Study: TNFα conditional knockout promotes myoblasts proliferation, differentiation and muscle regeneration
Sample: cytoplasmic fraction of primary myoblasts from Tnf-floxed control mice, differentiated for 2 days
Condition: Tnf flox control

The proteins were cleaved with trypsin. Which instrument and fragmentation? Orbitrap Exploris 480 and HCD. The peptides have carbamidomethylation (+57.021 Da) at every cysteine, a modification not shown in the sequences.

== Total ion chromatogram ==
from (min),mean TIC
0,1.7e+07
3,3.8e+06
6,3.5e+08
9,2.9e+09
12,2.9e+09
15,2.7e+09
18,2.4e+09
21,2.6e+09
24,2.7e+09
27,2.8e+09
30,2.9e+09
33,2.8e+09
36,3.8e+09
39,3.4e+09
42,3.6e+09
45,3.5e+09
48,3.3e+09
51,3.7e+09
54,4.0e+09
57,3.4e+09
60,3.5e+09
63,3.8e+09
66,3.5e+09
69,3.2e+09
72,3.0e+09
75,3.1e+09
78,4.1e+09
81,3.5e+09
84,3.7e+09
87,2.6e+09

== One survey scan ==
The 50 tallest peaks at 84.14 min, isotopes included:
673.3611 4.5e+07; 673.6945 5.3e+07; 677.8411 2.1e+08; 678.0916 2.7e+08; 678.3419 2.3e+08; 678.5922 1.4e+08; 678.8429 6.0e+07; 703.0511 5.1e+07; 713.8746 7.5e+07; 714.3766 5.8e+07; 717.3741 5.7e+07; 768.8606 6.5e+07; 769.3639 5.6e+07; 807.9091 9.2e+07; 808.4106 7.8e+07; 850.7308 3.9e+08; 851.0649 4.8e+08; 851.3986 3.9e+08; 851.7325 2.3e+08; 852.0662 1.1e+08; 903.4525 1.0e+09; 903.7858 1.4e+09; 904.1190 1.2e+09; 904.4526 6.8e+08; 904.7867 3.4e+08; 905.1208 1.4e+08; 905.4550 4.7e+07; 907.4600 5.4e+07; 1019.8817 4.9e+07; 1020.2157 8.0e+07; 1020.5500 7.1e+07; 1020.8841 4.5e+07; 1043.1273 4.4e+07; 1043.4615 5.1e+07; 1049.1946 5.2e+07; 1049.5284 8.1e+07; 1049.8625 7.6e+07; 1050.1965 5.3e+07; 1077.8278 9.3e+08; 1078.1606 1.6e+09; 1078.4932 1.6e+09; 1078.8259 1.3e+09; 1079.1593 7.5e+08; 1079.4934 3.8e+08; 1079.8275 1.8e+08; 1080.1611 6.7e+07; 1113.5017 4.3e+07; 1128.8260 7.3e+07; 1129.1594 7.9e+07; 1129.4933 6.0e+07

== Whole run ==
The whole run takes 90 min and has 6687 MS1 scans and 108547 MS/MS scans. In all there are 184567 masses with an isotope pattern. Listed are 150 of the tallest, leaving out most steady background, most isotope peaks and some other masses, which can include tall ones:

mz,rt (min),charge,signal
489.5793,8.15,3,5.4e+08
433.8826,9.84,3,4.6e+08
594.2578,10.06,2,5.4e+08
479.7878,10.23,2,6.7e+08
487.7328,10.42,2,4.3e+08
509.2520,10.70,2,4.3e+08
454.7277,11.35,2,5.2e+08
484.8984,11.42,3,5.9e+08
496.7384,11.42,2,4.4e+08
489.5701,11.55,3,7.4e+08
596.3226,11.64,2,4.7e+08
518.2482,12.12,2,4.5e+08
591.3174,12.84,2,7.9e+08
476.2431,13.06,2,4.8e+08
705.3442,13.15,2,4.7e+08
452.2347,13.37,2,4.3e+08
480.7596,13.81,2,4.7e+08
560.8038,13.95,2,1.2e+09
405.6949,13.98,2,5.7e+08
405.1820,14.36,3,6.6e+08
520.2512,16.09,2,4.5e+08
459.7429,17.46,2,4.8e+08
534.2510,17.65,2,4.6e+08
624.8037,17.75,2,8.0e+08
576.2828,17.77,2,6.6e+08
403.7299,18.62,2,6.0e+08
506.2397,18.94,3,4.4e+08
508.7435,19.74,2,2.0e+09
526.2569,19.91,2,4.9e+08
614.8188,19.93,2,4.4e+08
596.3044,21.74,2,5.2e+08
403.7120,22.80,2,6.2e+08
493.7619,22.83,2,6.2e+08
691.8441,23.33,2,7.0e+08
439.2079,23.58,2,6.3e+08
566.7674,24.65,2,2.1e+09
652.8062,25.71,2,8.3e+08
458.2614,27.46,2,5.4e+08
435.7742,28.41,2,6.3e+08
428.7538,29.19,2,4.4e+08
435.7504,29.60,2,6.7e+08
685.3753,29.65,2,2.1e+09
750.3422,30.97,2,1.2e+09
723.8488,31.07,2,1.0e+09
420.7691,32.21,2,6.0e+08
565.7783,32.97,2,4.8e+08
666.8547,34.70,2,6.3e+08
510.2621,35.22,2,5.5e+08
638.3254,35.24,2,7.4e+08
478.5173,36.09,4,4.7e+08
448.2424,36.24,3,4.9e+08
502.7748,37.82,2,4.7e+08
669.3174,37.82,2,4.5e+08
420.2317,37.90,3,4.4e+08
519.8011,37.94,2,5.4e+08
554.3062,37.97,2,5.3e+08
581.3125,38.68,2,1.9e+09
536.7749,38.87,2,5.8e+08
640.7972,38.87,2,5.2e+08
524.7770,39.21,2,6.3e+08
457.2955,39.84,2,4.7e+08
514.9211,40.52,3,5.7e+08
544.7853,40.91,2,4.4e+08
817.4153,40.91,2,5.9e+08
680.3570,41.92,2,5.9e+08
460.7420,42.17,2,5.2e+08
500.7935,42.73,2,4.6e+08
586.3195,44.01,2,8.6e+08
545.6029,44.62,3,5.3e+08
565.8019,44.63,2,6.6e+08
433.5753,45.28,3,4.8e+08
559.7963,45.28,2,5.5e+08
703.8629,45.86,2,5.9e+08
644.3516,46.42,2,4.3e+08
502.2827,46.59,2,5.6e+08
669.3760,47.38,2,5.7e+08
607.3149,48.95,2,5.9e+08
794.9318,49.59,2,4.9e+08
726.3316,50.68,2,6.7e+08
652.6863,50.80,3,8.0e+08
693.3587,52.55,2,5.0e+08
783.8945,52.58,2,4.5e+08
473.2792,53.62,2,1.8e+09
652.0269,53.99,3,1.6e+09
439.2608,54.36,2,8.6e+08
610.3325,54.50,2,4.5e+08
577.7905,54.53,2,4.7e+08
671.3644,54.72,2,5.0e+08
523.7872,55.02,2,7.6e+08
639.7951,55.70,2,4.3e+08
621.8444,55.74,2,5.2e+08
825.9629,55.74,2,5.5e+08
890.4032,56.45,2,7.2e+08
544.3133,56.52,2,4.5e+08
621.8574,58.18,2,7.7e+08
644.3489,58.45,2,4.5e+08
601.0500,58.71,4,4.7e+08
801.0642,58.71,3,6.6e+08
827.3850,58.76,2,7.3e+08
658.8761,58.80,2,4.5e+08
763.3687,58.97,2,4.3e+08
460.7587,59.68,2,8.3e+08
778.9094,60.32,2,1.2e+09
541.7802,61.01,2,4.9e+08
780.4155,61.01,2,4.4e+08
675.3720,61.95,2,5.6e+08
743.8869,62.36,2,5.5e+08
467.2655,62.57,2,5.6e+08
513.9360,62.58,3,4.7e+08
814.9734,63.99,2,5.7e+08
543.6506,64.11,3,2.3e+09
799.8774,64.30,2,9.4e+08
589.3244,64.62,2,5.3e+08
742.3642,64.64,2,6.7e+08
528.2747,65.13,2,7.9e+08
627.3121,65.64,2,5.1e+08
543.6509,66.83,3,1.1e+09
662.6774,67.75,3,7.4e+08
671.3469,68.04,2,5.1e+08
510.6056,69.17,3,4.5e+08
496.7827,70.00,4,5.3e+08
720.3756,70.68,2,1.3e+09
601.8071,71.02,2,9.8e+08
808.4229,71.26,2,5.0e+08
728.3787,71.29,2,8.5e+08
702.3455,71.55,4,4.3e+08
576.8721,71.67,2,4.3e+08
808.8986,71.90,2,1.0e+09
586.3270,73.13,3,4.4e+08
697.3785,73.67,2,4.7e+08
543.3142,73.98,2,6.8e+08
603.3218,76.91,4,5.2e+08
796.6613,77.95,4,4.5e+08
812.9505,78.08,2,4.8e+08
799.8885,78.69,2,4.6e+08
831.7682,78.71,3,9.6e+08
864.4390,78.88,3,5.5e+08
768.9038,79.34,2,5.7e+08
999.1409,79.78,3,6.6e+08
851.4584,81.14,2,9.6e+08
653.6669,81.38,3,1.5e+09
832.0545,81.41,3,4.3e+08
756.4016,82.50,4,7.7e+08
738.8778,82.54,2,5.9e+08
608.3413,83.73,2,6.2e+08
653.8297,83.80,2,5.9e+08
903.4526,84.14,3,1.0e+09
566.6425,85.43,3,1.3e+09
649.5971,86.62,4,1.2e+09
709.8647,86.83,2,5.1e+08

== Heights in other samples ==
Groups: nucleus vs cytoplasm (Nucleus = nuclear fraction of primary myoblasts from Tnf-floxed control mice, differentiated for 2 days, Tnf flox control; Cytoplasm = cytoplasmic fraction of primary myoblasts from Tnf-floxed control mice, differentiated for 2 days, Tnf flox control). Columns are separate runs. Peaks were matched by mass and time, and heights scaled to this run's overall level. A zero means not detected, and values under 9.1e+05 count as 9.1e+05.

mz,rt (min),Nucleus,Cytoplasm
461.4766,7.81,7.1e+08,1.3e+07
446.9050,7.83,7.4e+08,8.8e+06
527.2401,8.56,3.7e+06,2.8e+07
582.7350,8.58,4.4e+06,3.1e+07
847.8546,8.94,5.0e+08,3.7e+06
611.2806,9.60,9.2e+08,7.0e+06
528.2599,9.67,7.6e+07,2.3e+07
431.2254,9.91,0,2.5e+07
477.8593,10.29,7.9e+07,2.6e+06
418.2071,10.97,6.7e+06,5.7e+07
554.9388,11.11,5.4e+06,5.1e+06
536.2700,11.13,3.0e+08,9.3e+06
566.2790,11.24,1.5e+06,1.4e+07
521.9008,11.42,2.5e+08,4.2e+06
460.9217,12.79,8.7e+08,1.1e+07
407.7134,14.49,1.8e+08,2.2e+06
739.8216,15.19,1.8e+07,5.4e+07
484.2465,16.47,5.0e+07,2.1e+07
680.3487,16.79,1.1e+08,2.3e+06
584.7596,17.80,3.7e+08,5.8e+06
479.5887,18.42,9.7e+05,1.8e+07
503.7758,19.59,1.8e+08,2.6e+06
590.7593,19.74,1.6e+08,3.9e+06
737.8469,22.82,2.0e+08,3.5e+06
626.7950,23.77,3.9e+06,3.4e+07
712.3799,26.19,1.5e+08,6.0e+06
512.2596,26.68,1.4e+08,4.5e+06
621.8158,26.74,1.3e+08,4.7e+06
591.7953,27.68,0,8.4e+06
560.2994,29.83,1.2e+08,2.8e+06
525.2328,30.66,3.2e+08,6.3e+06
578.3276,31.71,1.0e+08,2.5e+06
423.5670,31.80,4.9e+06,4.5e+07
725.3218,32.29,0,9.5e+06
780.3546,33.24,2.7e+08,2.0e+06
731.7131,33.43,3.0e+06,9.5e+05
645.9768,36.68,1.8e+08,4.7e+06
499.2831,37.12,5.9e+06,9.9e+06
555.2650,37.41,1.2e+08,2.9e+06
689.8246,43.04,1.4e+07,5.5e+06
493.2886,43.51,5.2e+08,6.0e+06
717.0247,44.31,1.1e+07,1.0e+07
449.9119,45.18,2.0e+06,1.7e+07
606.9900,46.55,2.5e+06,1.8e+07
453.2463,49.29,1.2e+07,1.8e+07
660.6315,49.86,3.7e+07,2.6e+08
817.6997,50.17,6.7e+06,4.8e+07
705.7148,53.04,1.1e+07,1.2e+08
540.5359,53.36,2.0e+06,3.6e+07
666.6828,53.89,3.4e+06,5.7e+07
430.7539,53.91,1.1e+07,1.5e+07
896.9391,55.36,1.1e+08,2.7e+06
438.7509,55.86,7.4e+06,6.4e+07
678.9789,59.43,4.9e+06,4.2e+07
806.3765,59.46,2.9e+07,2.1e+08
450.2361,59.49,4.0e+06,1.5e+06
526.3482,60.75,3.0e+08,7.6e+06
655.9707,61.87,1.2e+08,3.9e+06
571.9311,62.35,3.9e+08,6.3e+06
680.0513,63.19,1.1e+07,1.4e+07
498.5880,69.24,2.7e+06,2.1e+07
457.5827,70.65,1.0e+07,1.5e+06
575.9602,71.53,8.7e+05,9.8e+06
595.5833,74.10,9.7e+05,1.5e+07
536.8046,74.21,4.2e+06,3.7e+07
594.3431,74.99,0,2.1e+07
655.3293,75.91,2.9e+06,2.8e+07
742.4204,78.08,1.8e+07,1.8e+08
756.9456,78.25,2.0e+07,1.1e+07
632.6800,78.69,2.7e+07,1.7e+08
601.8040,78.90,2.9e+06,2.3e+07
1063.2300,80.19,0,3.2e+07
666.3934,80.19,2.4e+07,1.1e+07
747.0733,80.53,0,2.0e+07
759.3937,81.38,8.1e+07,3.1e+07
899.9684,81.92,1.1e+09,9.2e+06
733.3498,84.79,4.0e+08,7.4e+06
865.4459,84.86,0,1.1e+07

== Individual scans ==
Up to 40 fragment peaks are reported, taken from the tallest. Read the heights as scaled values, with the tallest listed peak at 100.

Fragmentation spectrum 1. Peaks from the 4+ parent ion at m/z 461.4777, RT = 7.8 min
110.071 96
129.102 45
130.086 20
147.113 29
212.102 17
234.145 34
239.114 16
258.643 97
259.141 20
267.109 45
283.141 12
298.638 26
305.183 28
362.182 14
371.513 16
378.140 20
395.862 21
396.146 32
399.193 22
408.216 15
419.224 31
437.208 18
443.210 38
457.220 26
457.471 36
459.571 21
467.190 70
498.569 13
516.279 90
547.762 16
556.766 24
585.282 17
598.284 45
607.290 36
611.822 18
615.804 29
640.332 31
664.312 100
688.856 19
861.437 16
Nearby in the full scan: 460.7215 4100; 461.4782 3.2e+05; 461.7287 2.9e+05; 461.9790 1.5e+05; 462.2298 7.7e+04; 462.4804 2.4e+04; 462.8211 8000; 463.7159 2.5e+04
Peaks accounted for: {"y1 +K": 147.113, "y2 +S": 234.145, "y3 +A": 305.183, "y4 +N": 419.224, "y5 +P": 516.279, "y5^2": 258.643, "y11^2": 611.822, "y11^3": 408.216, "y12^2 +G": 640.332, "y13^2 +P": 688.856, "y13^3": 459.571, "b2 +HE": 267.109, "b4 +EA": 467.190, "b10^2": 556.766, "b10^3": 371.513, "b11^2 +T": 607.290, "b12^2 +N": 664.312, "b12^3": 443.210, "y1-18": 129.102, "y1-17": 130.086, "b3-18": 378.140, "b10-18^2": 547.762, "b11-18^2": 598.284, "a2": 239.114, "p-17^4": 457.220, "int(NP)": 212.102, "int(PNA)": 283.141, "immonium H": 110.071, "p-17^4 M+1": 457.471}
Call: HEEAPGHRPTTNPNASK [99%]

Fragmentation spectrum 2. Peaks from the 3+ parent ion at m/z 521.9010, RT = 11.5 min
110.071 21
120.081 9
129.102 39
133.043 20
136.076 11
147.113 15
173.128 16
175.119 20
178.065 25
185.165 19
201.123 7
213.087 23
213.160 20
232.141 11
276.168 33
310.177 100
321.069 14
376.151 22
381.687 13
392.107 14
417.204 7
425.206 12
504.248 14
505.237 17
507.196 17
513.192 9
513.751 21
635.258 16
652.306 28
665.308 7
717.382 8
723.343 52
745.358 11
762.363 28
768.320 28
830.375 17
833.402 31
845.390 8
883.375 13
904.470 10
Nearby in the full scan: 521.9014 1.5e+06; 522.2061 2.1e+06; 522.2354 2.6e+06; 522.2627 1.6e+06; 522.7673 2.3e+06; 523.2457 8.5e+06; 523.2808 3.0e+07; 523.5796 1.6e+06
Peaks accounted for: {"y1 +R": 175.119, "y2 +G": 232.141, "y4 +CD": 507.196, "y5 +Q": 635.258, "b2 +TV": 201.123, "b7": 830.375, "a2": 173.128, "immonium H": 110.071, "immonium C(cam)": 133.043, "immonium Y": 136.076}
Call: TVYHAEEVQCDGR [99%]

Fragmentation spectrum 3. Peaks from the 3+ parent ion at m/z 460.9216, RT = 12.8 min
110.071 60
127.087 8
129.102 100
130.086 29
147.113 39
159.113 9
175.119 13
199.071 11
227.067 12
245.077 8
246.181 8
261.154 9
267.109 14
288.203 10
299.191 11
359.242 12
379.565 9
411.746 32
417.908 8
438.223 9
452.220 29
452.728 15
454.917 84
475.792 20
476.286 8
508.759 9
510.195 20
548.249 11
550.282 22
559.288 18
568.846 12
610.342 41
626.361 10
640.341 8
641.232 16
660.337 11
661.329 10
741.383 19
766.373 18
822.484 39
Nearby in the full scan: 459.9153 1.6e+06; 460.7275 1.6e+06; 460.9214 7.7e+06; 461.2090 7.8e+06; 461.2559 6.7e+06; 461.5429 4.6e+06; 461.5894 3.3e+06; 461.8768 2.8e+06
Peaks accounted for: {"y1 +K": 147.113, "y2 +V": 246.181, "y5^2 +HLT": 299.191, "y8 +PGA": 822.484, "y8^2": 411.746, "y9^2 +K": 475.792, "y11^2 +SV": 568.846, "y11^3": 379.565, "y12^2 +D": 626.361, "y12^3": 417.908, "b2 +ED": 245.077, "y1-18": 129.102, "y1-17": 130.086, "b2-18": 227.067, "b8-18": 766.373, "b9-18^2": 452.220, "b10-18^2": 508.759, "b11-18^2": 559.288, "p-18^3": 454.917, "immonium H": 110.071}
Call: EDSVKPGAHLTVK [99%]
Likely co-fragmented peptide: HEAGDMMGGHAIR (3+, m/z 461.21): y1 175.119, b2 267.109, y2 288.203, y3 359.242, b5 510.195, y6 610.342, b6 641.232, y7 741.383

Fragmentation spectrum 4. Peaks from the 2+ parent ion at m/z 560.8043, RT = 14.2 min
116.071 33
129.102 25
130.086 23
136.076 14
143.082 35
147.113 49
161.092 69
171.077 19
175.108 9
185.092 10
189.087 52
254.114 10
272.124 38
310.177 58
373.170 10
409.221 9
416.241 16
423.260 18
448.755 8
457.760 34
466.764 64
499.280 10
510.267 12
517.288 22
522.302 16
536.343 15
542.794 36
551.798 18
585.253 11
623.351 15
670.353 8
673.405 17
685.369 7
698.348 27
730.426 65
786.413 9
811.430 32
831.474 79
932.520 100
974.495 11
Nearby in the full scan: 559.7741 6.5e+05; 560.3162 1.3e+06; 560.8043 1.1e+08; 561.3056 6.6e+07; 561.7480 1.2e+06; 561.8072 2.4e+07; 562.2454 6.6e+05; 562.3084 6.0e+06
Peaks accounted for: {"y1 +K": 147.113, "y2 +Y": 310.177, "y3 +I": 423.260, "y4 +L": 536.343, "y5 +H": 673.405, "y6 +G": 730.426, "y7 +T": 831.474, "y7^2": 416.241, "y8 +T": 932.520, "y8^2": 466.764, "y9^2 +T": 517.288, "b2 +ST": 189.087, "b7": 698.348, "b8 +I": 811.430, "b9 +Y": 974.495, "y1-18": 129.102, "y1-17": 130.086, "y8-18^2": 457.760, "b2-18": 171.077, "b3-18": 272.124, "b4-18": 373.170, "a2": 161.092, "a7": 670.353, "p-18^2": 551.798, "int(TGHL)": 409.221, "immonium Y": 136.076}
Call: STTTGHLIYK [99%]

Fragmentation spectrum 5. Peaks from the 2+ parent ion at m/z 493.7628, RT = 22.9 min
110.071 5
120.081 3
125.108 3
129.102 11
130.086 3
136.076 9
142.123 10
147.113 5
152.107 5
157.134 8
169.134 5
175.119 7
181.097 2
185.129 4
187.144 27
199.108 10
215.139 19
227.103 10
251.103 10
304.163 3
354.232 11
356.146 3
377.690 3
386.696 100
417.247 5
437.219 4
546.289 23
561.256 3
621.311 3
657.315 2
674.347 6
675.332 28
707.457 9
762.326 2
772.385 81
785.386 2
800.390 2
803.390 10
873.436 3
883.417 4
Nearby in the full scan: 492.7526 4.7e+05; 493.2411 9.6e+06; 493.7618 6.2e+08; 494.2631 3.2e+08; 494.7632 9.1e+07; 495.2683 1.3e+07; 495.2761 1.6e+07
Peaks accounted for: {"y1 +R": 175.119, "y2 +E": 304.163, "y3 +I": 417.247, "y4 +E": 546.289, "y5 +E": 675.332, "y6 +P": 772.385, "y6^2": 386.696, "y7 +T": 873.436, "y7^2": 437.219, "b2 +LT": 215.139, "y5-18": 657.315, "y6-18^2": 377.690, "a2": 187.144, "int(TP-18)": 181.097, "int(TP)": 199.108, "int(PE)": 227.103, "int(PEE)": 356.146}
Call: LTPEEIER [99%]

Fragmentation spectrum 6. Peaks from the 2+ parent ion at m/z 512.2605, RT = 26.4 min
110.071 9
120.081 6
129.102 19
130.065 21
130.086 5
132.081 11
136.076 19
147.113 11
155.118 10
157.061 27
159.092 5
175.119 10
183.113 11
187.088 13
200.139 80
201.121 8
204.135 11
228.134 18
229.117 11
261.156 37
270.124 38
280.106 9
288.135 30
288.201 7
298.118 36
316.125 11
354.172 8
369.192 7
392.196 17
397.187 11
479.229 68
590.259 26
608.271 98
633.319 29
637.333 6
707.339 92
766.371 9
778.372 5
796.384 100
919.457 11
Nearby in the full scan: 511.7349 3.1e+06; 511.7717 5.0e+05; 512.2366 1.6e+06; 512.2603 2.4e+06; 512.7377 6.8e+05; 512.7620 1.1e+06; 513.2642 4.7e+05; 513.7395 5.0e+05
Peaks accounted for: {"y1 +R": 175.119, "y2 +L": 288.201, "y5 +SEE": 633.319, "y6 +Y": 796.384, "b2 +NI": 228.134, "y6-18": 778.372, "a2": 200.139, "immonium Y": 136.076}
Call: NIYSEELR [95%]
Likely co-fragmented peptide: EWVESMGGK (2+, m/z 511.73): y1 147.113, y2 204.135, y3 261.156, y4 392.196, y5 479.229, y6 608.271, y7 707.339

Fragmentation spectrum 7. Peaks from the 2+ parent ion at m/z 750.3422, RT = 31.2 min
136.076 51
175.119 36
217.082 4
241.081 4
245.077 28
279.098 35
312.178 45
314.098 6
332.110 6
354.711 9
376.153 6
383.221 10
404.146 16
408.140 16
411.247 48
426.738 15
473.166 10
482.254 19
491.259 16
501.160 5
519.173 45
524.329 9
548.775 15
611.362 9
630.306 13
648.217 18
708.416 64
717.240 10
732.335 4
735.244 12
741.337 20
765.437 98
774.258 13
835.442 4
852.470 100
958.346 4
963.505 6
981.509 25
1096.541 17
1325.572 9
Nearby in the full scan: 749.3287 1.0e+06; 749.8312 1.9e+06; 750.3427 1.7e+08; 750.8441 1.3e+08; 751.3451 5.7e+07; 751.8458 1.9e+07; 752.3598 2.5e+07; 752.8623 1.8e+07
Peaks accounted for: {"y1 +R": 175.119, "y2 +H": 312.178, "y3 +V": 411.247, "y4 +I": 524.329, "y5 +S": 611.362, "y6 +P": 708.416, "y6^2": 354.711, "y7 +G": 765.437, "y7^2": 383.221, "y8 +S": 852.470, "y8^2": 426.738, "y9 +E": 981.509, "y9^2": 491.259, "y10 +D": 1096.541, "y10^2": 548.775, "y11^2 +Y": 630.306, "b2 +[Gln->pyro-Glu]-QE": 241.081, "b3 +Y": 404.146, "b4 +D": 519.173, "b5 +E": 648.217, "b6 +S": 735.244, "b12": 1325.572, "y8-17": 835.442, "y9-18": 963.505, "y9-18^2": 482.254, "b4-18": 501.160, "b6-18": 717.240, "b7-18": 774.258, "b9-18": 958.346, "a3": 376.153, "p-18^2": 741.337, "int(ES)": 217.082, "int(DE)": 245.077, "int(YD)": 279.098, "int(DES-18)": 314.098, "int(DES)": 332.110, "int(EYD)": 408.140, "immonium Y": 136.076}
Call: [Gln->pyro-Glu]-QEYDESGPSIVHR [99%]

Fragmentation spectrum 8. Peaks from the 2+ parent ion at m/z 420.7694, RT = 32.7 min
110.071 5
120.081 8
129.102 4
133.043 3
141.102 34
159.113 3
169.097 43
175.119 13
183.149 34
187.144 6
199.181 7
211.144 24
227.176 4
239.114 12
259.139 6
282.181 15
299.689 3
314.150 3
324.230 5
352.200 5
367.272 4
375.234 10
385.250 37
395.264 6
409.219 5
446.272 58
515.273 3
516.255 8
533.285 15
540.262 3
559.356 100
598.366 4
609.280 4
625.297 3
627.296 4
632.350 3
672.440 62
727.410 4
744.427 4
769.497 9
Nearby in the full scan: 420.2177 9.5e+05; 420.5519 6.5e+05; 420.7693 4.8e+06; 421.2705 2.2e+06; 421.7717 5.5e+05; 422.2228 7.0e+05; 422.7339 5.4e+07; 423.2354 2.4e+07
Peaks accounted for: {"y1 +R": 175.119, "y3 +VT": 375.234, "y4 +A": 446.272, "y5 +I": 559.356, "y6 +I": 672.440, "y7 +P": 769.497, "y7^2": 385.250, "b2 +AP": 169.097, "b3 +I": 282.181, "b4 +I": 395.264, "y2-17": 259.139, "a2": 141.102, "a4": 367.272, "int(PI-28)": 183.149, "int(II-28)": 199.181, "int(PI)": 211.144, "int(II)": 227.176, "int(PII)": 324.230}
Call: APIIAVTR [99%]

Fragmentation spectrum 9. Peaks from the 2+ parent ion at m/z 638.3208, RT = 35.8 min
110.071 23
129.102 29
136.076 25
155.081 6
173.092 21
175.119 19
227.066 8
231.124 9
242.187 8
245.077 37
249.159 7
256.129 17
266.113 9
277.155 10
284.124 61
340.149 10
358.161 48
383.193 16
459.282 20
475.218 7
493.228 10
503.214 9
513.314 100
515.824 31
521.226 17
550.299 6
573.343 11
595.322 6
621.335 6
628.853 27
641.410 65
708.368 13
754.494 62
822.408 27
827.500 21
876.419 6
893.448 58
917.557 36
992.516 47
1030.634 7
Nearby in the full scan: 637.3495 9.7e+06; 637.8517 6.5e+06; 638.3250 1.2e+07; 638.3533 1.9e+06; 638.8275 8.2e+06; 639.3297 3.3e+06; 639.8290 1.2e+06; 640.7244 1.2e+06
Peaks accounted for: {"y1 +R": 175.119, "y4 +FVE": 550.299, "y5 +A": 621.335, "y6 +S": 708.368, "y7 +N": 822.408, "y8 +A": 893.448, "y9 +V": 992.516, "b2 +[Delta:H(2)C(2)]-EQ": 284.124, "b3 +V": 383.193, "y8-17": 876.419, "b2-18": 266.113, "a2": 256.129}
Call: [Delta:H(2)C(2)]-EQVANSAFVER [90%]

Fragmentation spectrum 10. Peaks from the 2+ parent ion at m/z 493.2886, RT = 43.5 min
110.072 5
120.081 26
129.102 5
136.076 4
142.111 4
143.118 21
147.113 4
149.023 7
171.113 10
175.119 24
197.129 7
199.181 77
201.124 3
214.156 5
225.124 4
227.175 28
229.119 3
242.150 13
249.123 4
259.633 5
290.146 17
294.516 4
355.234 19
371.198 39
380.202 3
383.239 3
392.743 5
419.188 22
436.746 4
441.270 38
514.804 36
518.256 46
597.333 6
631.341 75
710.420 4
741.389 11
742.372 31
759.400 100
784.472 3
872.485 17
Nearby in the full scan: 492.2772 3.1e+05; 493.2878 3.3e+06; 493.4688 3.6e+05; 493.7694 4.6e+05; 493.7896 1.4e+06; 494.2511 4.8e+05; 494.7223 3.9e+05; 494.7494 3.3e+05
Peaks accounted for: {"y1 +R": 175.119, "y2 +D": 290.146, "y3 +E": 419.188, "y4 +V": 518.256, "y4^2": 259.633, "y5 +L": 631.341, "y6 +Q": 759.400, "y6^2": 380.202, "y7 +L": 872.485, "y7^2": 436.746, "b2 +LL": 227.175, "b3 +Q": 355.234, "y6-18": 741.389, "y6-17": 742.372, "y6-18^2": 371.198, "a2": 199.181, "int(VE-28)": 201.124, "int(LQ-28)": 214.156, "int(VE)": 229.119, "int(LQ)": 242.150}
Call: LLQLVEDR [99%]

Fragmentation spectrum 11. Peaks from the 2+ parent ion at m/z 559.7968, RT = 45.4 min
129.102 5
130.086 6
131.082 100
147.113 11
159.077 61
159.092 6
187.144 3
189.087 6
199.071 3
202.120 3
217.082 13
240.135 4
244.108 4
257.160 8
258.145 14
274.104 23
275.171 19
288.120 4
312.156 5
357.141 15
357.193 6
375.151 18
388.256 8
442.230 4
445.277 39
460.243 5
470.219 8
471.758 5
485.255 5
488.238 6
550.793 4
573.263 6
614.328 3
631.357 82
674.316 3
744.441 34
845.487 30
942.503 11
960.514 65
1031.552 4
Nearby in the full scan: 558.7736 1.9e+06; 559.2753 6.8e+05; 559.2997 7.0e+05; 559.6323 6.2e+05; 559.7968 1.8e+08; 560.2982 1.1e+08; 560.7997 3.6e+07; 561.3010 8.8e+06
Peaks accounted for: {"y1 +K": 147.113, "y2 +Q": 275.171, "y3 +I": 388.256, "y4 +G": 445.277, "y5 +W": 631.357, "y6 +L": 744.441, "y7 +T": 845.487, "y8 +D": 960.514, "y9 +A": 1031.552, "b2 +SA": 159.077, "b3 +D": 274.104, "b4 +T": 375.151, "b5 +L": 488.238, "b6 +W": 674.316, "y1-18": 129.102, "y1-17": 130.086, "y2-18": 257.160, "y2-17": 258.145, "y5-17": 614.328, "y8-18": 942.503, "y8-18^2": 471.758, "b4-18": 357.141, "a2": 131.082, "a5": 460.243, "p-18^2": 550.793, "int(DT-28)": 189.087, "int(DT-18)": 199.071, "int(DT)": 217.082, "int(WG)": 244.108, "int(ADT)": 288.120, "int(LWG)": 357.193, "immonium W": 159.092}
Call: SADTLWGIQK [99%]

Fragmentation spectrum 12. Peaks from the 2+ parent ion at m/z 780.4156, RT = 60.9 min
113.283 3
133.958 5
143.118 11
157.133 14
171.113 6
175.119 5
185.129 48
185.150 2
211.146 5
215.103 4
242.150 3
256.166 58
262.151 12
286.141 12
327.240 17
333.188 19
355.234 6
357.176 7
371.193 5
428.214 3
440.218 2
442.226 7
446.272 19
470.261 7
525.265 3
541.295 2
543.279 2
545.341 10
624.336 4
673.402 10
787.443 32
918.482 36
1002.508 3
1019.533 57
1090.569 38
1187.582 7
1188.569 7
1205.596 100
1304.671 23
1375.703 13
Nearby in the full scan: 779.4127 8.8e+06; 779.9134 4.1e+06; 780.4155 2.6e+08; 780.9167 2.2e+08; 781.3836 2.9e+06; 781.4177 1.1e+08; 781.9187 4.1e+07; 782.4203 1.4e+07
Peaks accounted for: {"y1 +R": 175.119, "y2 +S": 262.151, "y3 +A": 333.188, "y4 +L": 446.272, "y5 +V": 545.341, "y6 +Q": 673.402, "y7 +N": 787.443, "y8 +M": 918.482, "y9 +T": 1019.533, "y10 +A": 1090.569, "y11 +D": 1205.596, "y12 +V": 1304.671, "y13 +A": 1375.703, "b2 +LA": 185.129, "b3 +A": 256.166, "b4 +V": 355.234, "b5 +D": 470.261, "b6 +A": 541.295, "y9-17": 1002.508, "y11-18": 1187.582, "y11-17": 1188.569, "b7-18": 624.336, "a2": 157.133, "a4": 327.240, "int(AV-28)": 143.118, "int(AV)": 171.113, "int(VD)": 215.103, "int(AAV)": 242.150, "int(AVD)": 286.141, "int(AAVD)": 357.176}
Call: LAAVDATMNQVLASR [99%]

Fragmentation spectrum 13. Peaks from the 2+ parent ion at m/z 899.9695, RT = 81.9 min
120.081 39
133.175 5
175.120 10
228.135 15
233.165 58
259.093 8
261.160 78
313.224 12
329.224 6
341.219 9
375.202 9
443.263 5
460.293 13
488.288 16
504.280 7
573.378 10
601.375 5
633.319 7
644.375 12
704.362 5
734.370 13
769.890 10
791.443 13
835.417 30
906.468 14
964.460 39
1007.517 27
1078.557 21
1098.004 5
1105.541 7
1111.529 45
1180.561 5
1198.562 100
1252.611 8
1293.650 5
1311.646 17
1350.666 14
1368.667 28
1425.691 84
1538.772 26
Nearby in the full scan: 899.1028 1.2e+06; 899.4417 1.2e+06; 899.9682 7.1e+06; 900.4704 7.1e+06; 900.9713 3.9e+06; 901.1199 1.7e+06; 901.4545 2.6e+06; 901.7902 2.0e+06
Peaks accounted for: {"y1 +R": 175.120, "y4 +ESL": 504.280, "y5 +E": 633.319, "y6 +T": 734.370, "y7 +T": 835.417, "y8 +E": 964.460, "y9 +F": 1111.529, "y10 +S": 1198.562, "y11 +L": 1311.646, "y12 +G": 1368.667, "y13 +G": 1425.691, "y14 +I": 1538.772, "y14^2": 769.890, "b2 +LF": 261.160, "b5 +IGG": 488.288, "b6 +L": 601.375, "y10-18": 1180.561, "y12-18": 1350.666, "a2": 233.165, "a5": 460.293, "a6": 573.378, "int(IGG)": 228.135, "int(EE)": 259.093, "int(IGGL)": 341.219, "int(FIGG)": 375.202, "immonium F": 120.081}
Call: LFIGGLSFETTEESLR [99%]

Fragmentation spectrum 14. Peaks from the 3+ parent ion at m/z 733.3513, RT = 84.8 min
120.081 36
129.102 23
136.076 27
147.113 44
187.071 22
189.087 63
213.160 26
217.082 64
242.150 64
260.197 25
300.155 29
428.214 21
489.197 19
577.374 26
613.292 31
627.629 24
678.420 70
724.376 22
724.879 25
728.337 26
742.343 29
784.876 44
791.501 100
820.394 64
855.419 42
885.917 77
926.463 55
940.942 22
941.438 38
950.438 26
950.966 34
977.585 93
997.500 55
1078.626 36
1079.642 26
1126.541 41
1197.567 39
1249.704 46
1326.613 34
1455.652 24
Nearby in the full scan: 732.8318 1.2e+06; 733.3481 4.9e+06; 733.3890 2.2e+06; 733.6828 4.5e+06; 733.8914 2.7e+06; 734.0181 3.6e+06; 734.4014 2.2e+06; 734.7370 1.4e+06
Peaks accounted for: {"y1 +K": 147.113, "y5": 613.292, "y6 +E": 742.343, "y7 +L": 855.419, "y8 +A": 926.463, "y9 +A": 997.500, "y10 +E": 1126.541, "y11 +A": 1197.567, "y12 +E": 1326.613, "y13 +E": 1455.652, "y13^2": 728.337, "y14^2 +L": 784.876, "y15^2 +A": 820.394, "y16^2 +M": 885.917, "b2 +AD": 187.071, "b3 +I": 300.155, "b4 +Q": 428.214, "y1-18": 129.102, "y17-18^2": 940.942, "y17-17^2": 941.438, "int(IQ)": 242.150}
Call: ADIQMALEEAEAALEHEEAK [99%]

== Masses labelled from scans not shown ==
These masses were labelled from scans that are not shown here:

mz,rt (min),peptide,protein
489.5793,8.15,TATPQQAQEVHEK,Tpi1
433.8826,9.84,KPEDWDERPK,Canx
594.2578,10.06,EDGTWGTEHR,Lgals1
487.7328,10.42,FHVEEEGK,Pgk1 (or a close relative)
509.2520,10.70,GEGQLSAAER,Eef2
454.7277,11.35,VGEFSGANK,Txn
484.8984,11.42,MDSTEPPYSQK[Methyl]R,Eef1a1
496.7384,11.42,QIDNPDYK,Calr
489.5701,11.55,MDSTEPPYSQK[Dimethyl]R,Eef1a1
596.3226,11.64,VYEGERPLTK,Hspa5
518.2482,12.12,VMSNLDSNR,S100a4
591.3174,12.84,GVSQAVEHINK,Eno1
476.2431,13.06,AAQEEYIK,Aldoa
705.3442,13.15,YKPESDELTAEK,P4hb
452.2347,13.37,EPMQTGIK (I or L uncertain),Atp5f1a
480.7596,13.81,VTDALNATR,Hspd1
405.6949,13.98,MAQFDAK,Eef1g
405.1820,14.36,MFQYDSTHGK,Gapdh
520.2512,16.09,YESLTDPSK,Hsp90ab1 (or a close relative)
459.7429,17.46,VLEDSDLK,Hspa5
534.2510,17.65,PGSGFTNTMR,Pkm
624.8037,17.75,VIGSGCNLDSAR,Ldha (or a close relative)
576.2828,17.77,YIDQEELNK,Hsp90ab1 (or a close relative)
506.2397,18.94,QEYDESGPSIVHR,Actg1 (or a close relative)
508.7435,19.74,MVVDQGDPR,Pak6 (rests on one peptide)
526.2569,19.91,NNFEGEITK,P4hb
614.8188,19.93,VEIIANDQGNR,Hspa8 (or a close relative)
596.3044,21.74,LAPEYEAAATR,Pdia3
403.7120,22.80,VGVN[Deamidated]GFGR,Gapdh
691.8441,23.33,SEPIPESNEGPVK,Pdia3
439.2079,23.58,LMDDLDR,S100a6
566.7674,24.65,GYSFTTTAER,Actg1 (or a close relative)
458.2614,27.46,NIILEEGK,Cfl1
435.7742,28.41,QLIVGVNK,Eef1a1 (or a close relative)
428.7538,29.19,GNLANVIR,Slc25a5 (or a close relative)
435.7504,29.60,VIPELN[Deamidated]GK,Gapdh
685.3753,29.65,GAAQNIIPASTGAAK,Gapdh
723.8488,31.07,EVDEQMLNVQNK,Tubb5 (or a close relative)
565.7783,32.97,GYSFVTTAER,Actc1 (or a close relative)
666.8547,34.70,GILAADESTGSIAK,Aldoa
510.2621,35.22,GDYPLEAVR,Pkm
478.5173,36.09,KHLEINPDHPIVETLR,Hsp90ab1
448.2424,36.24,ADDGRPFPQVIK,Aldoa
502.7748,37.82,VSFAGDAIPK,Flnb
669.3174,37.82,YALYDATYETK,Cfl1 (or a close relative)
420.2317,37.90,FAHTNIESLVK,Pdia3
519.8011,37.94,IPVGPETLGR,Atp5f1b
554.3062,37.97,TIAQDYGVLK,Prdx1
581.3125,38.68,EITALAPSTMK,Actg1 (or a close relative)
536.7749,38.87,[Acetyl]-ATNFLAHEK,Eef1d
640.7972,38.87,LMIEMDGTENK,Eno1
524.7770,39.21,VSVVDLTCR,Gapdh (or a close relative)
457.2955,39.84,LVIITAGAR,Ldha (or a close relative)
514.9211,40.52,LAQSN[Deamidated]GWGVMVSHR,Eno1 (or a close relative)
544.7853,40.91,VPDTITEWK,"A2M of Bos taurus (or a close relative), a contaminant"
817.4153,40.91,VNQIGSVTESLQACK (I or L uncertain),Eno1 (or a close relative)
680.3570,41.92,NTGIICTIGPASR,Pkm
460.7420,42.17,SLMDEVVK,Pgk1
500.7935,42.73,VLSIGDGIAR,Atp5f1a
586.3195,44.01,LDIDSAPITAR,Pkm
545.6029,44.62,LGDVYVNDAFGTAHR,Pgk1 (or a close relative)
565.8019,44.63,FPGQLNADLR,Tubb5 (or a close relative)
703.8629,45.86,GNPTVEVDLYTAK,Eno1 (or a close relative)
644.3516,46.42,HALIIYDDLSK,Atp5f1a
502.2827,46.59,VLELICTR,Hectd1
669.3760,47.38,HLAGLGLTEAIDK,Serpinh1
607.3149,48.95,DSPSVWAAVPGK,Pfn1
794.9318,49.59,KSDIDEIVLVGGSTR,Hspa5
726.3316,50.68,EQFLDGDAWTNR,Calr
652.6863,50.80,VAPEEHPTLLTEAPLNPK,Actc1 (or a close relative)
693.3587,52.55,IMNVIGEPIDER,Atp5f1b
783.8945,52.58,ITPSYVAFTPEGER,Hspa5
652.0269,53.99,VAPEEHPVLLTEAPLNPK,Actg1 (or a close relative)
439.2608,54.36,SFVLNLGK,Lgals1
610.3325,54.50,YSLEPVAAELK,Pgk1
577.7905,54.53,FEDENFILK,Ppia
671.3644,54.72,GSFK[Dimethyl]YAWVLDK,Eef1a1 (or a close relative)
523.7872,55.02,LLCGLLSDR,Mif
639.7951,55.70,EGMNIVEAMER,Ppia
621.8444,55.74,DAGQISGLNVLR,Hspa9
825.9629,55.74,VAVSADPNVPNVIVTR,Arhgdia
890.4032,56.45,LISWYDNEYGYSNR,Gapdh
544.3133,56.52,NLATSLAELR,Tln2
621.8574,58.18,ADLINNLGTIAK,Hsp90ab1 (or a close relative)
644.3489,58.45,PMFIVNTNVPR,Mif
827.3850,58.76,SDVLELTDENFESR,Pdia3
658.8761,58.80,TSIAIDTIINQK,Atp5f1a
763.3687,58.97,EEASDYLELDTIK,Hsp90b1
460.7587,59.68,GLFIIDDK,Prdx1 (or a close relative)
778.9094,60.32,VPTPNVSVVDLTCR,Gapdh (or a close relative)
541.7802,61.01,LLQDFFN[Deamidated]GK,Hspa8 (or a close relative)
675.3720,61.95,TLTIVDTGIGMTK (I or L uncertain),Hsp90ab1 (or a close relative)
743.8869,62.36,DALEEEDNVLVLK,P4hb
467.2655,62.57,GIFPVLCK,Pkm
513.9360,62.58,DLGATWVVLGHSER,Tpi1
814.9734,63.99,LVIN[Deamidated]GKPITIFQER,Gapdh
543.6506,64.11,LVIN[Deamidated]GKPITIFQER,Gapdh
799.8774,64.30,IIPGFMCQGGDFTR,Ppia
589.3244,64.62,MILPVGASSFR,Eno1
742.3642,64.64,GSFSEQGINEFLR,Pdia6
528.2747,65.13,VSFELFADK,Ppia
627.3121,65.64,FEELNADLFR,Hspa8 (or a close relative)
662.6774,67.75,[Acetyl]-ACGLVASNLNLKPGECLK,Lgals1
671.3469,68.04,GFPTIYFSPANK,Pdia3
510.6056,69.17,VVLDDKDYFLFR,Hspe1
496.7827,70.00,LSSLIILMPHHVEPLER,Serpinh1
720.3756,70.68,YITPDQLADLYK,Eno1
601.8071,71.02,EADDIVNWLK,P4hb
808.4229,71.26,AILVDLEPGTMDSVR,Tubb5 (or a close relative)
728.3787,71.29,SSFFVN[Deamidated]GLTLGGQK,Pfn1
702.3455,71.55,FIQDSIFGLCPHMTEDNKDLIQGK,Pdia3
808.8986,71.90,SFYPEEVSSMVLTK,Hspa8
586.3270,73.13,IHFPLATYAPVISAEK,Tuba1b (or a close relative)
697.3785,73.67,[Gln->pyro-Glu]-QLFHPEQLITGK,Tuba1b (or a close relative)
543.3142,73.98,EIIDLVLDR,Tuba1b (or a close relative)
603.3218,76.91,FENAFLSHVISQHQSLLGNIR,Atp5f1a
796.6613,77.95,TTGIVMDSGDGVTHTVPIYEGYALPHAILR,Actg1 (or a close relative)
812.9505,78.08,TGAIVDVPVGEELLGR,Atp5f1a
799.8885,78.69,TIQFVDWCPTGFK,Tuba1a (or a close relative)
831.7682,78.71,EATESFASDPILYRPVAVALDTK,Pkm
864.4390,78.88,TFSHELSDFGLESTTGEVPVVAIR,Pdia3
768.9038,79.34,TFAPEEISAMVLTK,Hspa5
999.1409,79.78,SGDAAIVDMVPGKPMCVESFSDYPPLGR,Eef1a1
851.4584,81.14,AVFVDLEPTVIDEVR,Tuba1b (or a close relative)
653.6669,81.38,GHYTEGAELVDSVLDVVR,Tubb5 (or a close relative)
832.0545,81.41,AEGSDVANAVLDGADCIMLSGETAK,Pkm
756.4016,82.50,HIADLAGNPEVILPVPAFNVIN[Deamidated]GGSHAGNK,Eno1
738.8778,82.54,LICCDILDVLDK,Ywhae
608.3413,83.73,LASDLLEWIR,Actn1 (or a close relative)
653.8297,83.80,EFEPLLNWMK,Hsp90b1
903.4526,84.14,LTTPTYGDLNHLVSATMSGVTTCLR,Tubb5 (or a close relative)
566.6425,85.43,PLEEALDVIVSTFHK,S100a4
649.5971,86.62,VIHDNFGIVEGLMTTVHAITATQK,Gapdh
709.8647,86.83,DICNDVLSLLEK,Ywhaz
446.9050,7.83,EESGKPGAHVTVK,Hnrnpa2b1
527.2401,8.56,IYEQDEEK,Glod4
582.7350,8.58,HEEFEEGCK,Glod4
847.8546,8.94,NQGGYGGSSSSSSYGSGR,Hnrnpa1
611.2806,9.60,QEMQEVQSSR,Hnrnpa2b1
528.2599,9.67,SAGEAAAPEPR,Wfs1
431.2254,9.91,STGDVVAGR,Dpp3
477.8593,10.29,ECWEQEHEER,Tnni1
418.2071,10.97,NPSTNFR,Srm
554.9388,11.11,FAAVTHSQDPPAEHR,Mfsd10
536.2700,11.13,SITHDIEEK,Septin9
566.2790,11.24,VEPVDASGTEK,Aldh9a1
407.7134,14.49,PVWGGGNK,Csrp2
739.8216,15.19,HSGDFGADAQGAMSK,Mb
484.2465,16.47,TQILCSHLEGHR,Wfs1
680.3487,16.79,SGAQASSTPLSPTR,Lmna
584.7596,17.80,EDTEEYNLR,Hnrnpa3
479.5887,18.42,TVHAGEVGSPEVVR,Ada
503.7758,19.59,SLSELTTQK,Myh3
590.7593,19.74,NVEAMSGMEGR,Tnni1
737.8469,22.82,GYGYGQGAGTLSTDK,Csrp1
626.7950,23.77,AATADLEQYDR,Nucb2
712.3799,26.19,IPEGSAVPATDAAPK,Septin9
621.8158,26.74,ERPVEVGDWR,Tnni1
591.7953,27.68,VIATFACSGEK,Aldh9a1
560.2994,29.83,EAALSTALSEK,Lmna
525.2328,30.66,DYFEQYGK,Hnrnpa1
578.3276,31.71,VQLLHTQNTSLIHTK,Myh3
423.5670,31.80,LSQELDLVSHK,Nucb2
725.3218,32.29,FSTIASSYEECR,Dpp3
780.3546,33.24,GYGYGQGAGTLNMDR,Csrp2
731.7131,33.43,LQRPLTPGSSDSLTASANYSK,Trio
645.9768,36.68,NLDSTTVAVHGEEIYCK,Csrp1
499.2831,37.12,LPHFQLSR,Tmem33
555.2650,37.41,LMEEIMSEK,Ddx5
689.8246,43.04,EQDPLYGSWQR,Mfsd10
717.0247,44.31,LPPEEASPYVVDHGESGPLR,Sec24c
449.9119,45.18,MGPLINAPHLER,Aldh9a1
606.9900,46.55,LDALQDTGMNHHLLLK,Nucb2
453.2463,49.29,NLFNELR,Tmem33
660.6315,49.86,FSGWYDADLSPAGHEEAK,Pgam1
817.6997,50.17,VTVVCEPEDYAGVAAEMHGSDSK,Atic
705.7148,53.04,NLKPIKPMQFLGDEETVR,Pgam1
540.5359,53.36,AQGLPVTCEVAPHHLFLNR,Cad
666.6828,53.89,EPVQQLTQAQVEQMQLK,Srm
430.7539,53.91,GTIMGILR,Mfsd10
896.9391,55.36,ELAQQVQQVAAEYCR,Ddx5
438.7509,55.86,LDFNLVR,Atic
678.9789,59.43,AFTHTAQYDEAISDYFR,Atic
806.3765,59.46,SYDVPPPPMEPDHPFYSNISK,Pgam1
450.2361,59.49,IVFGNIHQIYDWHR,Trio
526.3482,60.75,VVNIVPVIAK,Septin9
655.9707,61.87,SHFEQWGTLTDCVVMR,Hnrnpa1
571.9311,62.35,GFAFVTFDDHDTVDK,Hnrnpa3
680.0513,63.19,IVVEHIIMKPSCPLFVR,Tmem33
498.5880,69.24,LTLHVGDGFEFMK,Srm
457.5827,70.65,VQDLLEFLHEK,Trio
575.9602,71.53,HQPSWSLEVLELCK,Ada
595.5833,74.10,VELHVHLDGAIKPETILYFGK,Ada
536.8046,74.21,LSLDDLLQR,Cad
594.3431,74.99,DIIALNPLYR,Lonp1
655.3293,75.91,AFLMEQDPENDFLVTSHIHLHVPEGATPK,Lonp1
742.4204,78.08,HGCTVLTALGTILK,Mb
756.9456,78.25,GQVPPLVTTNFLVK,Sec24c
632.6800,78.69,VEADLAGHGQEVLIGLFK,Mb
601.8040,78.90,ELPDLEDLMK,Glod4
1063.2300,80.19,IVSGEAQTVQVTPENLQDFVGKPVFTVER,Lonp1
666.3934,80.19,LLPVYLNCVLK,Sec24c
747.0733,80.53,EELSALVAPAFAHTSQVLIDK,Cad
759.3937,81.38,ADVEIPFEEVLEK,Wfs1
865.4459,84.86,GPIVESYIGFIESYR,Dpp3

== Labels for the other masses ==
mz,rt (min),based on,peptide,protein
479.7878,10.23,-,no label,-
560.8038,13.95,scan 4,STTTGHLIYK,Eef1a1 (or a close relative)
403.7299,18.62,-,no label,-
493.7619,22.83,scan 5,LTPEEIER,Hspa5
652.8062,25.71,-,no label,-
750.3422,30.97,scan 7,[Gln->pyro-Glu]-QEYDESGPSIVHR,Actg1 (or a close relative)
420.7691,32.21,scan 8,APIIAVTR,Pkm
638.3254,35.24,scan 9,[Delta:H(2)C(2)]-EQVANSAFVER,Hsp90ab1
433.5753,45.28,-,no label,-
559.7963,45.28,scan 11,SADTLWGIQK,Ldha
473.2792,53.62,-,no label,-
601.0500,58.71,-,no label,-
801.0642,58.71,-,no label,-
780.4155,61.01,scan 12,LAAVDATMNQVLASR,a variant or close relative of Pdia6
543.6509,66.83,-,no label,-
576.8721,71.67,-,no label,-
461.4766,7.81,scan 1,HEEAPGHRPTTNPNASK,Csrp1
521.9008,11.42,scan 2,TVYHAEEVQCDGR,Csrp2
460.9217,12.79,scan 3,EDSVKPGAHLTVK,Hnrnpa3
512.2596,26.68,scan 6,NIYSEELR,Lmna
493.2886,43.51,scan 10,LLQLVEDR,Ddx5
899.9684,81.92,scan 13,LFIGGLSFETTEESLR,Hnrnpa2b1
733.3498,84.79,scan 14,ADIQMALEEAEAALEHEEAK,Myh3

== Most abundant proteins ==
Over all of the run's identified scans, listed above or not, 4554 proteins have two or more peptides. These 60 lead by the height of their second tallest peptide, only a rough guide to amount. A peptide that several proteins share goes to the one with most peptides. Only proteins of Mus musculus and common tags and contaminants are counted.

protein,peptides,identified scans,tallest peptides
"Glyceraldehyde-3-phosphate dehydrogenase (Gapdh, P16858)",80,367,2.3e+09 2.1e+09 1.2e+09
"Actin, cytoplasmic 2 (Actg1, P63260) (or a close relative)",110,660,2.1e+09 1.9e+09 1.7e+09
"Elongation factor 1-alpha 1 (Eef1a1, P10126)",75,386,1.2e+09 1.2e+09 1.1e+09
"Tubulin beta-5 chain (Tubb5, P99024)",89,362,1.5e+09 1.0e+09 1.0e+09
"Pyruvate kinase PKM (Pkm, P52480)",94,385,9.7e+08 9.6e+08 8.6e+08
"Heat shock cognate 71 kDa protein (Hspa8, P63017)",87,335,1.0e+09 8.3e+08 6.7e+08
"Alpha-enolase (Eno1, P17182)",57,284,1.3e+09 7.9e+08 7.7e+08
"Peptidyl-prolyl cis-trans isomerase A (Ppia, P17742)",30,165,9.4e+08 7.9e+08 4.7e+08
"Heat shock protein HSP 90-beta (Hsp90ab1, P11499)",110,415,1.3e+09 7.7e+08 7.4e+08
"Galectin-1 (Lgals1, P16045)",35,184,8.6e+08 7.4e+08 5.4e+08
"Protein disulfide-isomerase A3 (Pdia3, P27773)",107,347,7.3e+08 7.0e+08 5.5e+08
"Tubulin alpha-1B chain (Tuba1b, P05213) (or a close relative)",95,392,9.6e+08 6.8e+08 5.2e+08
"Endoplasmin (Hsp90b1, P08113)",99,388,1.1e+09 5.9e+08 4.3e+08
"14-3-3 protein epsilon (Ywhae, P62259)",33,130,1.1e+09 5.9e+08 2.8e+08
"Profilin-1 (Pfn1, P62962)",25,103,8.5e+08 5.9e+08 4.4e+08
"Alpha-actinin-1 (Actn1, Q7TPR4)",106,283,6.2e+08 5.7e+08 3.7e+08
"Endoplasmic reticulum chaperone BiP (Hspa5, P20029)",68,230,6.2e+08 5.7e+08 5.7e+08
"Protein disulfide-isomerase A6 (Pdia6, Q922R8)",41,91,6.7e+08 5.6e+08 4.4e+08
"Protein disulfide-isomerase (P4hb, P09103)",74,283,9.8e+08 5.5e+08 4.9e+08
"L-lactate dehydrogenase A chain (Ldha, P06151)",59,211,8.0e+08 5.5e+08 4.7e+08
"Triosephosphate isomerase (Tpi1, P17751)",31,94,6.6e+08 5.4e+08 4.7e+08
"Serpin H1 (Serpinh1, P19324)",59,155,5.7e+08 5.3e+08 3.0e+08
"Peroxiredoxin-1 (Prdx1, P35700)",33,92,8.3e+08 5.3e+08 3.7e+08
"Phosphoglycerate kinase 1 (Pgk1, P09411)",60,201,5.3e+08 5.2e+08 4.5e+08
"Fructose-bisphosphate aldolase A (Aldoa, P05064)",54,178,6.3e+08 5.2e+08 4.9e+08
"ATP synthase F(1) complex catalytic subunit beta, mitochondrial (Atp5f1b, P56480)",58,206,5.4e+08 5.0e+08 4.0e+08
"ATP synthase F(1) complex subunit alpha, mitochondrial (Atp5f1a, Q03265)",66,178,5.2e+08 4.8e+08 4.6e+08
"Actin, alpha cardiac muscle 1 (Actc1, P68033) (or a close relative)",30,130,8.0e+08 4.8e+08 3.9e+08
"Cofilin-1 (Cfl1, P18760)",32,92,5.4e+08 4.5e+08 3.6e+08
"Protein S100-A4 (S100a4, P07091)",8,27,1.3e+09 4.5e+08 2.6e+08
"Macrophage migration inhibitory factor (Mif, P34884)",7,27,7.6e+08 4.5e+08 2.4e+07
"Calreticulin (Calr, P14211)",67,274,6.7e+08 4.4e+08 4.2e+08
"10 kDa heat shock protein, mitochondrial (Hspe1, Q64433)",17,66,4.5e+08 4.4e+08 1.7e+08
"Elongation factor 2 (Eef2, P58252)",95,246,4.3e+08 4.2e+08 3.8e+08
"Stress-70 protein, mitochondrial (Hspa9, P38647)",50,119,5.2e+08 4.1e+08 3.8e+08
"14-3-3 protein zeta/delta (Ywhaz, P63101)",24,66,5.1e+08 4.0e+08 3.2e+08
"Alpha-2-macroglobulin (A2M, Q7SIH1, Bos taurus), a common contaminant",97,156,4.4e+08 3.9e+08 3.4e+08
"60 kDa heat shock protein, mitochondrial (Hspd1, P63038)",47,106,4.7e+08 3.9e+08 3.7e+08
"Ras-related protein Rab-10 (Rab10, P61027)",16,30,5.7e+08 3.8e+08 1.2e+08
"ADP/ATP translocase 2 (Slc25a5, P51881)",43,91,4.4e+08 3.7e+08 3.6e+08
"Calnexin (Canx, P35564)",54,141,4.6e+08 3.6e+08 2.8e+08
"Malate dehydrogenase, mitochondrial (Mdh2, P08249)",34,82,4.2e+08 3.5e+08 3.4e+08
"Ubiquitin-ribosomal protein eS31 fusion protein (Rps27a, P62983)",12,37,4.0e+08 3.4e+08 6.4e+07
"Elongation factor 1-delta (Eef1d, P57776)",25,44,5.8e+08 3.3e+08 2.5e+08
"Annexin A5 (Anxa5, P48036)",29,73,3.4e+08 3.2e+08 3.0e+08
"Phosphoglycerate mutase 1 (Pgam1, Q9DBJ1)",34,129,3.6e+08 3.1e+08 2.6e+08
"Alpha-crystallin B chain (Cryab, P23927)",20,51,4.1e+08 3.1e+08 2.3e+08
"Myosin-9 (Myh9, Q8VDD5)",164,351,3.3e+08 2.9e+08 2.5e+08
"Transgelin (Tagln, P37804)",36,91,3.8e+08 2.9e+08 2.7e+08
"Phosphatidylethanolamine-binding protein 1 (Pebp1, P70296)",22,41,2.9e+08 2.8e+08 1.7e+08
"AHNAK nucleoprotein (Ahnak, E9Q616)",208,321,3.6e+08 2.7e+08 1.6e+08
"Cathepsin D (Ctsd, P18242)",43,92,3.1e+08 2.7e+08 2.3e+08
"Tropomyosin alpha-4 chain (Tpm4, Q6IRU2)",26,64,3.4e+08 2.6e+08 2.4e+08
"Elongation factor 1-gamma (Eef1g, Q9D8N0)",48,86,5.7e+08 2.5e+08 1.8e+08
"Myosin light polypeptide 6 (Myl6, Q60605)",19,56,3.1e+08 2.5e+08 1.8e+08
"Calmodulin-1 (Calm1, P0DP26)",14,43,2.6e+08 2.5e+08 2.4e+08
"Glucose-6-phosphate isomerase (Gpi, P06745)",59,125,2.5e+08 2.4e+08 2.3e+08
"Calumenin (Calu, O35887)",37,117,2.7e+08 2.4e+08 2.3e+08
"Reticulon-4 (Rtn4, Q99P72)",55,98,2.9e+08 2.4e+08 2.2e+08
"Glutathione S-transferase P 1 (Gstp1, P19157)",19,46,2.7e+08 2.4e+08 1.5e+08

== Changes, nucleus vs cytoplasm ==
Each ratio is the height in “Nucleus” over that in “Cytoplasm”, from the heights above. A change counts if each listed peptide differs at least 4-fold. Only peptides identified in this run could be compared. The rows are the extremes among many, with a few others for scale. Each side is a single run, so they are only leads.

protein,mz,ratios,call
"Heterogeneous nuclear ribonucleoproteins A2/B1 (Hnrnpa2b1, O88569)","899.9684, 446.9050, 611.2806","120, 84, 130",more in Nucleus
"Cysteine and glycine-rich protein 2 (Csrp2, P97314)","521.9008, 407.7134, 780.3546","60, 82, 140",more in Nucleus
"Heterogeneous nuclear ribonucleoprotein A3 (Hnrnpa3, Q8BG05)","460.9217, 571.9311, 584.7596","79, 62, 64",more in Nucleus
"Cysteine and glycine-rich protein 1 (Csrp1, P97315)","461.4766, 645.9768, 737.8469","55, 38, 57",more in Nucleus
"Myosin-3 (Myh3, P13541)","733.3498, 503.7758, 578.3276","54, 69, 40",more in Nucleus
"Heterogeneous nuclear ribonucleoprotein A1 (Hnrnpa1, P49312)","525.2328, 655.9707, 847.8546","51, 31, 140",more in Nucleus
"Prelamin-A/C (Lmna, P48678)","512.2596, 560.2994, 680.3487","31, 43, 48",more in Nucleus
"Probable ATP-dependent RNA helicase DDX5 (Ddx5, Q61656)","493.2886, 555.2650, 896.9391","87, 41, 41",more in Nucleus
"Septin-9 (Septin9, Q80UG5)","536.2700, 526.3482, 712.3799","32, 39, 25",more in Nucleus
"Troponin I, slow skeletal muscle (Tnni1, Q9WUZ5)","621.8158, 590.7593, 477.8593","28, 41, 30",more in Nucleus
"Triple functional domain protein (Trio, Q0KL02)","450.2361, 457.5827, 731.7131","2.7, 6.7, 3.2",not clearly different
"Wolframin (Wfs1, P56695)","759.3937, 528.2599, 484.2465","2.6, 3.3, 2.4",not clearly different
"SEC24 homolog C, COPII coat complex component (Sec24c, G3X972)","666.3934, 756.9456, 717.0247","2.2, 1.8, 1.1",not clearly different
"Major facilitator superfamily domain-containing protein 10 (Mfsd10, Q9D2V8)","430.7539, 689.8246, 554.9388","0.73, 2.5, 1.1",not clearly different
"Transmembrane protein 33 (Tmem33, Q9CR67)","453.2463, 680.0513, 499.2831","0.667, 0.79, 0.6",not clearly different
"Myoglobin (Mb, P04247)","742.4204, 632.6800, 739.8216","0.1, 0.16, 0.33",not clearly different
"Phosphoglycerate mutase 1 (Pgam1, Q9DBJ1)","660.6315, 806.3765, 705.7148","0.14, 0.14, 0.092",less in Nucleus
"Glyoxalase domain-containing protein 4 (Glod4, Q9CPV4)","582.7350, 527.2401, 601.8040","0.14, 0.13, 0.13",less in Nucleus
"Spermidine synthase (Srm, Q64674)","666.6828, 418.2071, 498.5880","0.06, 0.12, 0.13",less in Nucleus
"Bifunctional purine biosynthesis protein ATIC (Atic, Q9CWJ9)","438.7509, 817.6997, 678.9789","0.12, 0.14, 0.12",less in Nucleus
"Nucleobindin-2 (Nucb2, P81117)","423.5670, 626.7950, 606.9900","0.11, 0.11, 0.14",less in Nucleus
"4-trimethylaminobutyraldehyde dehydrogenase (Aldh9a1, Q9JLJ2)","449.9119, 566.2790, 591.7953","0.12, 0.11, under 0.11",less in Nucleus
"Dipeptidyl peptidase 3 (Dpp3, Q99KK7)","431.2254, 865.4459, 725.3218","under 0.036, under 0.083, under 0.096","less in Nucleus, where it was not detected"
"Adenosine deaminase (Ada, P03958)","479.5887, 595.5833, 575.9602","0.054, 0.065, under 0.093",less in Nucleus
"Multifunctional protein CAD (Cad, B2RQC6)","536.8046, 540.5359, 747.0733","0.11, 0.056, under 0.045",less in Nucleus
"Lon protease homolog, mitochondrial (Lonp1, Q8CGK3)","1063.2300, 655.3293, 594.3431","under 0.028, 0.1, under 0.043",less in Nucleus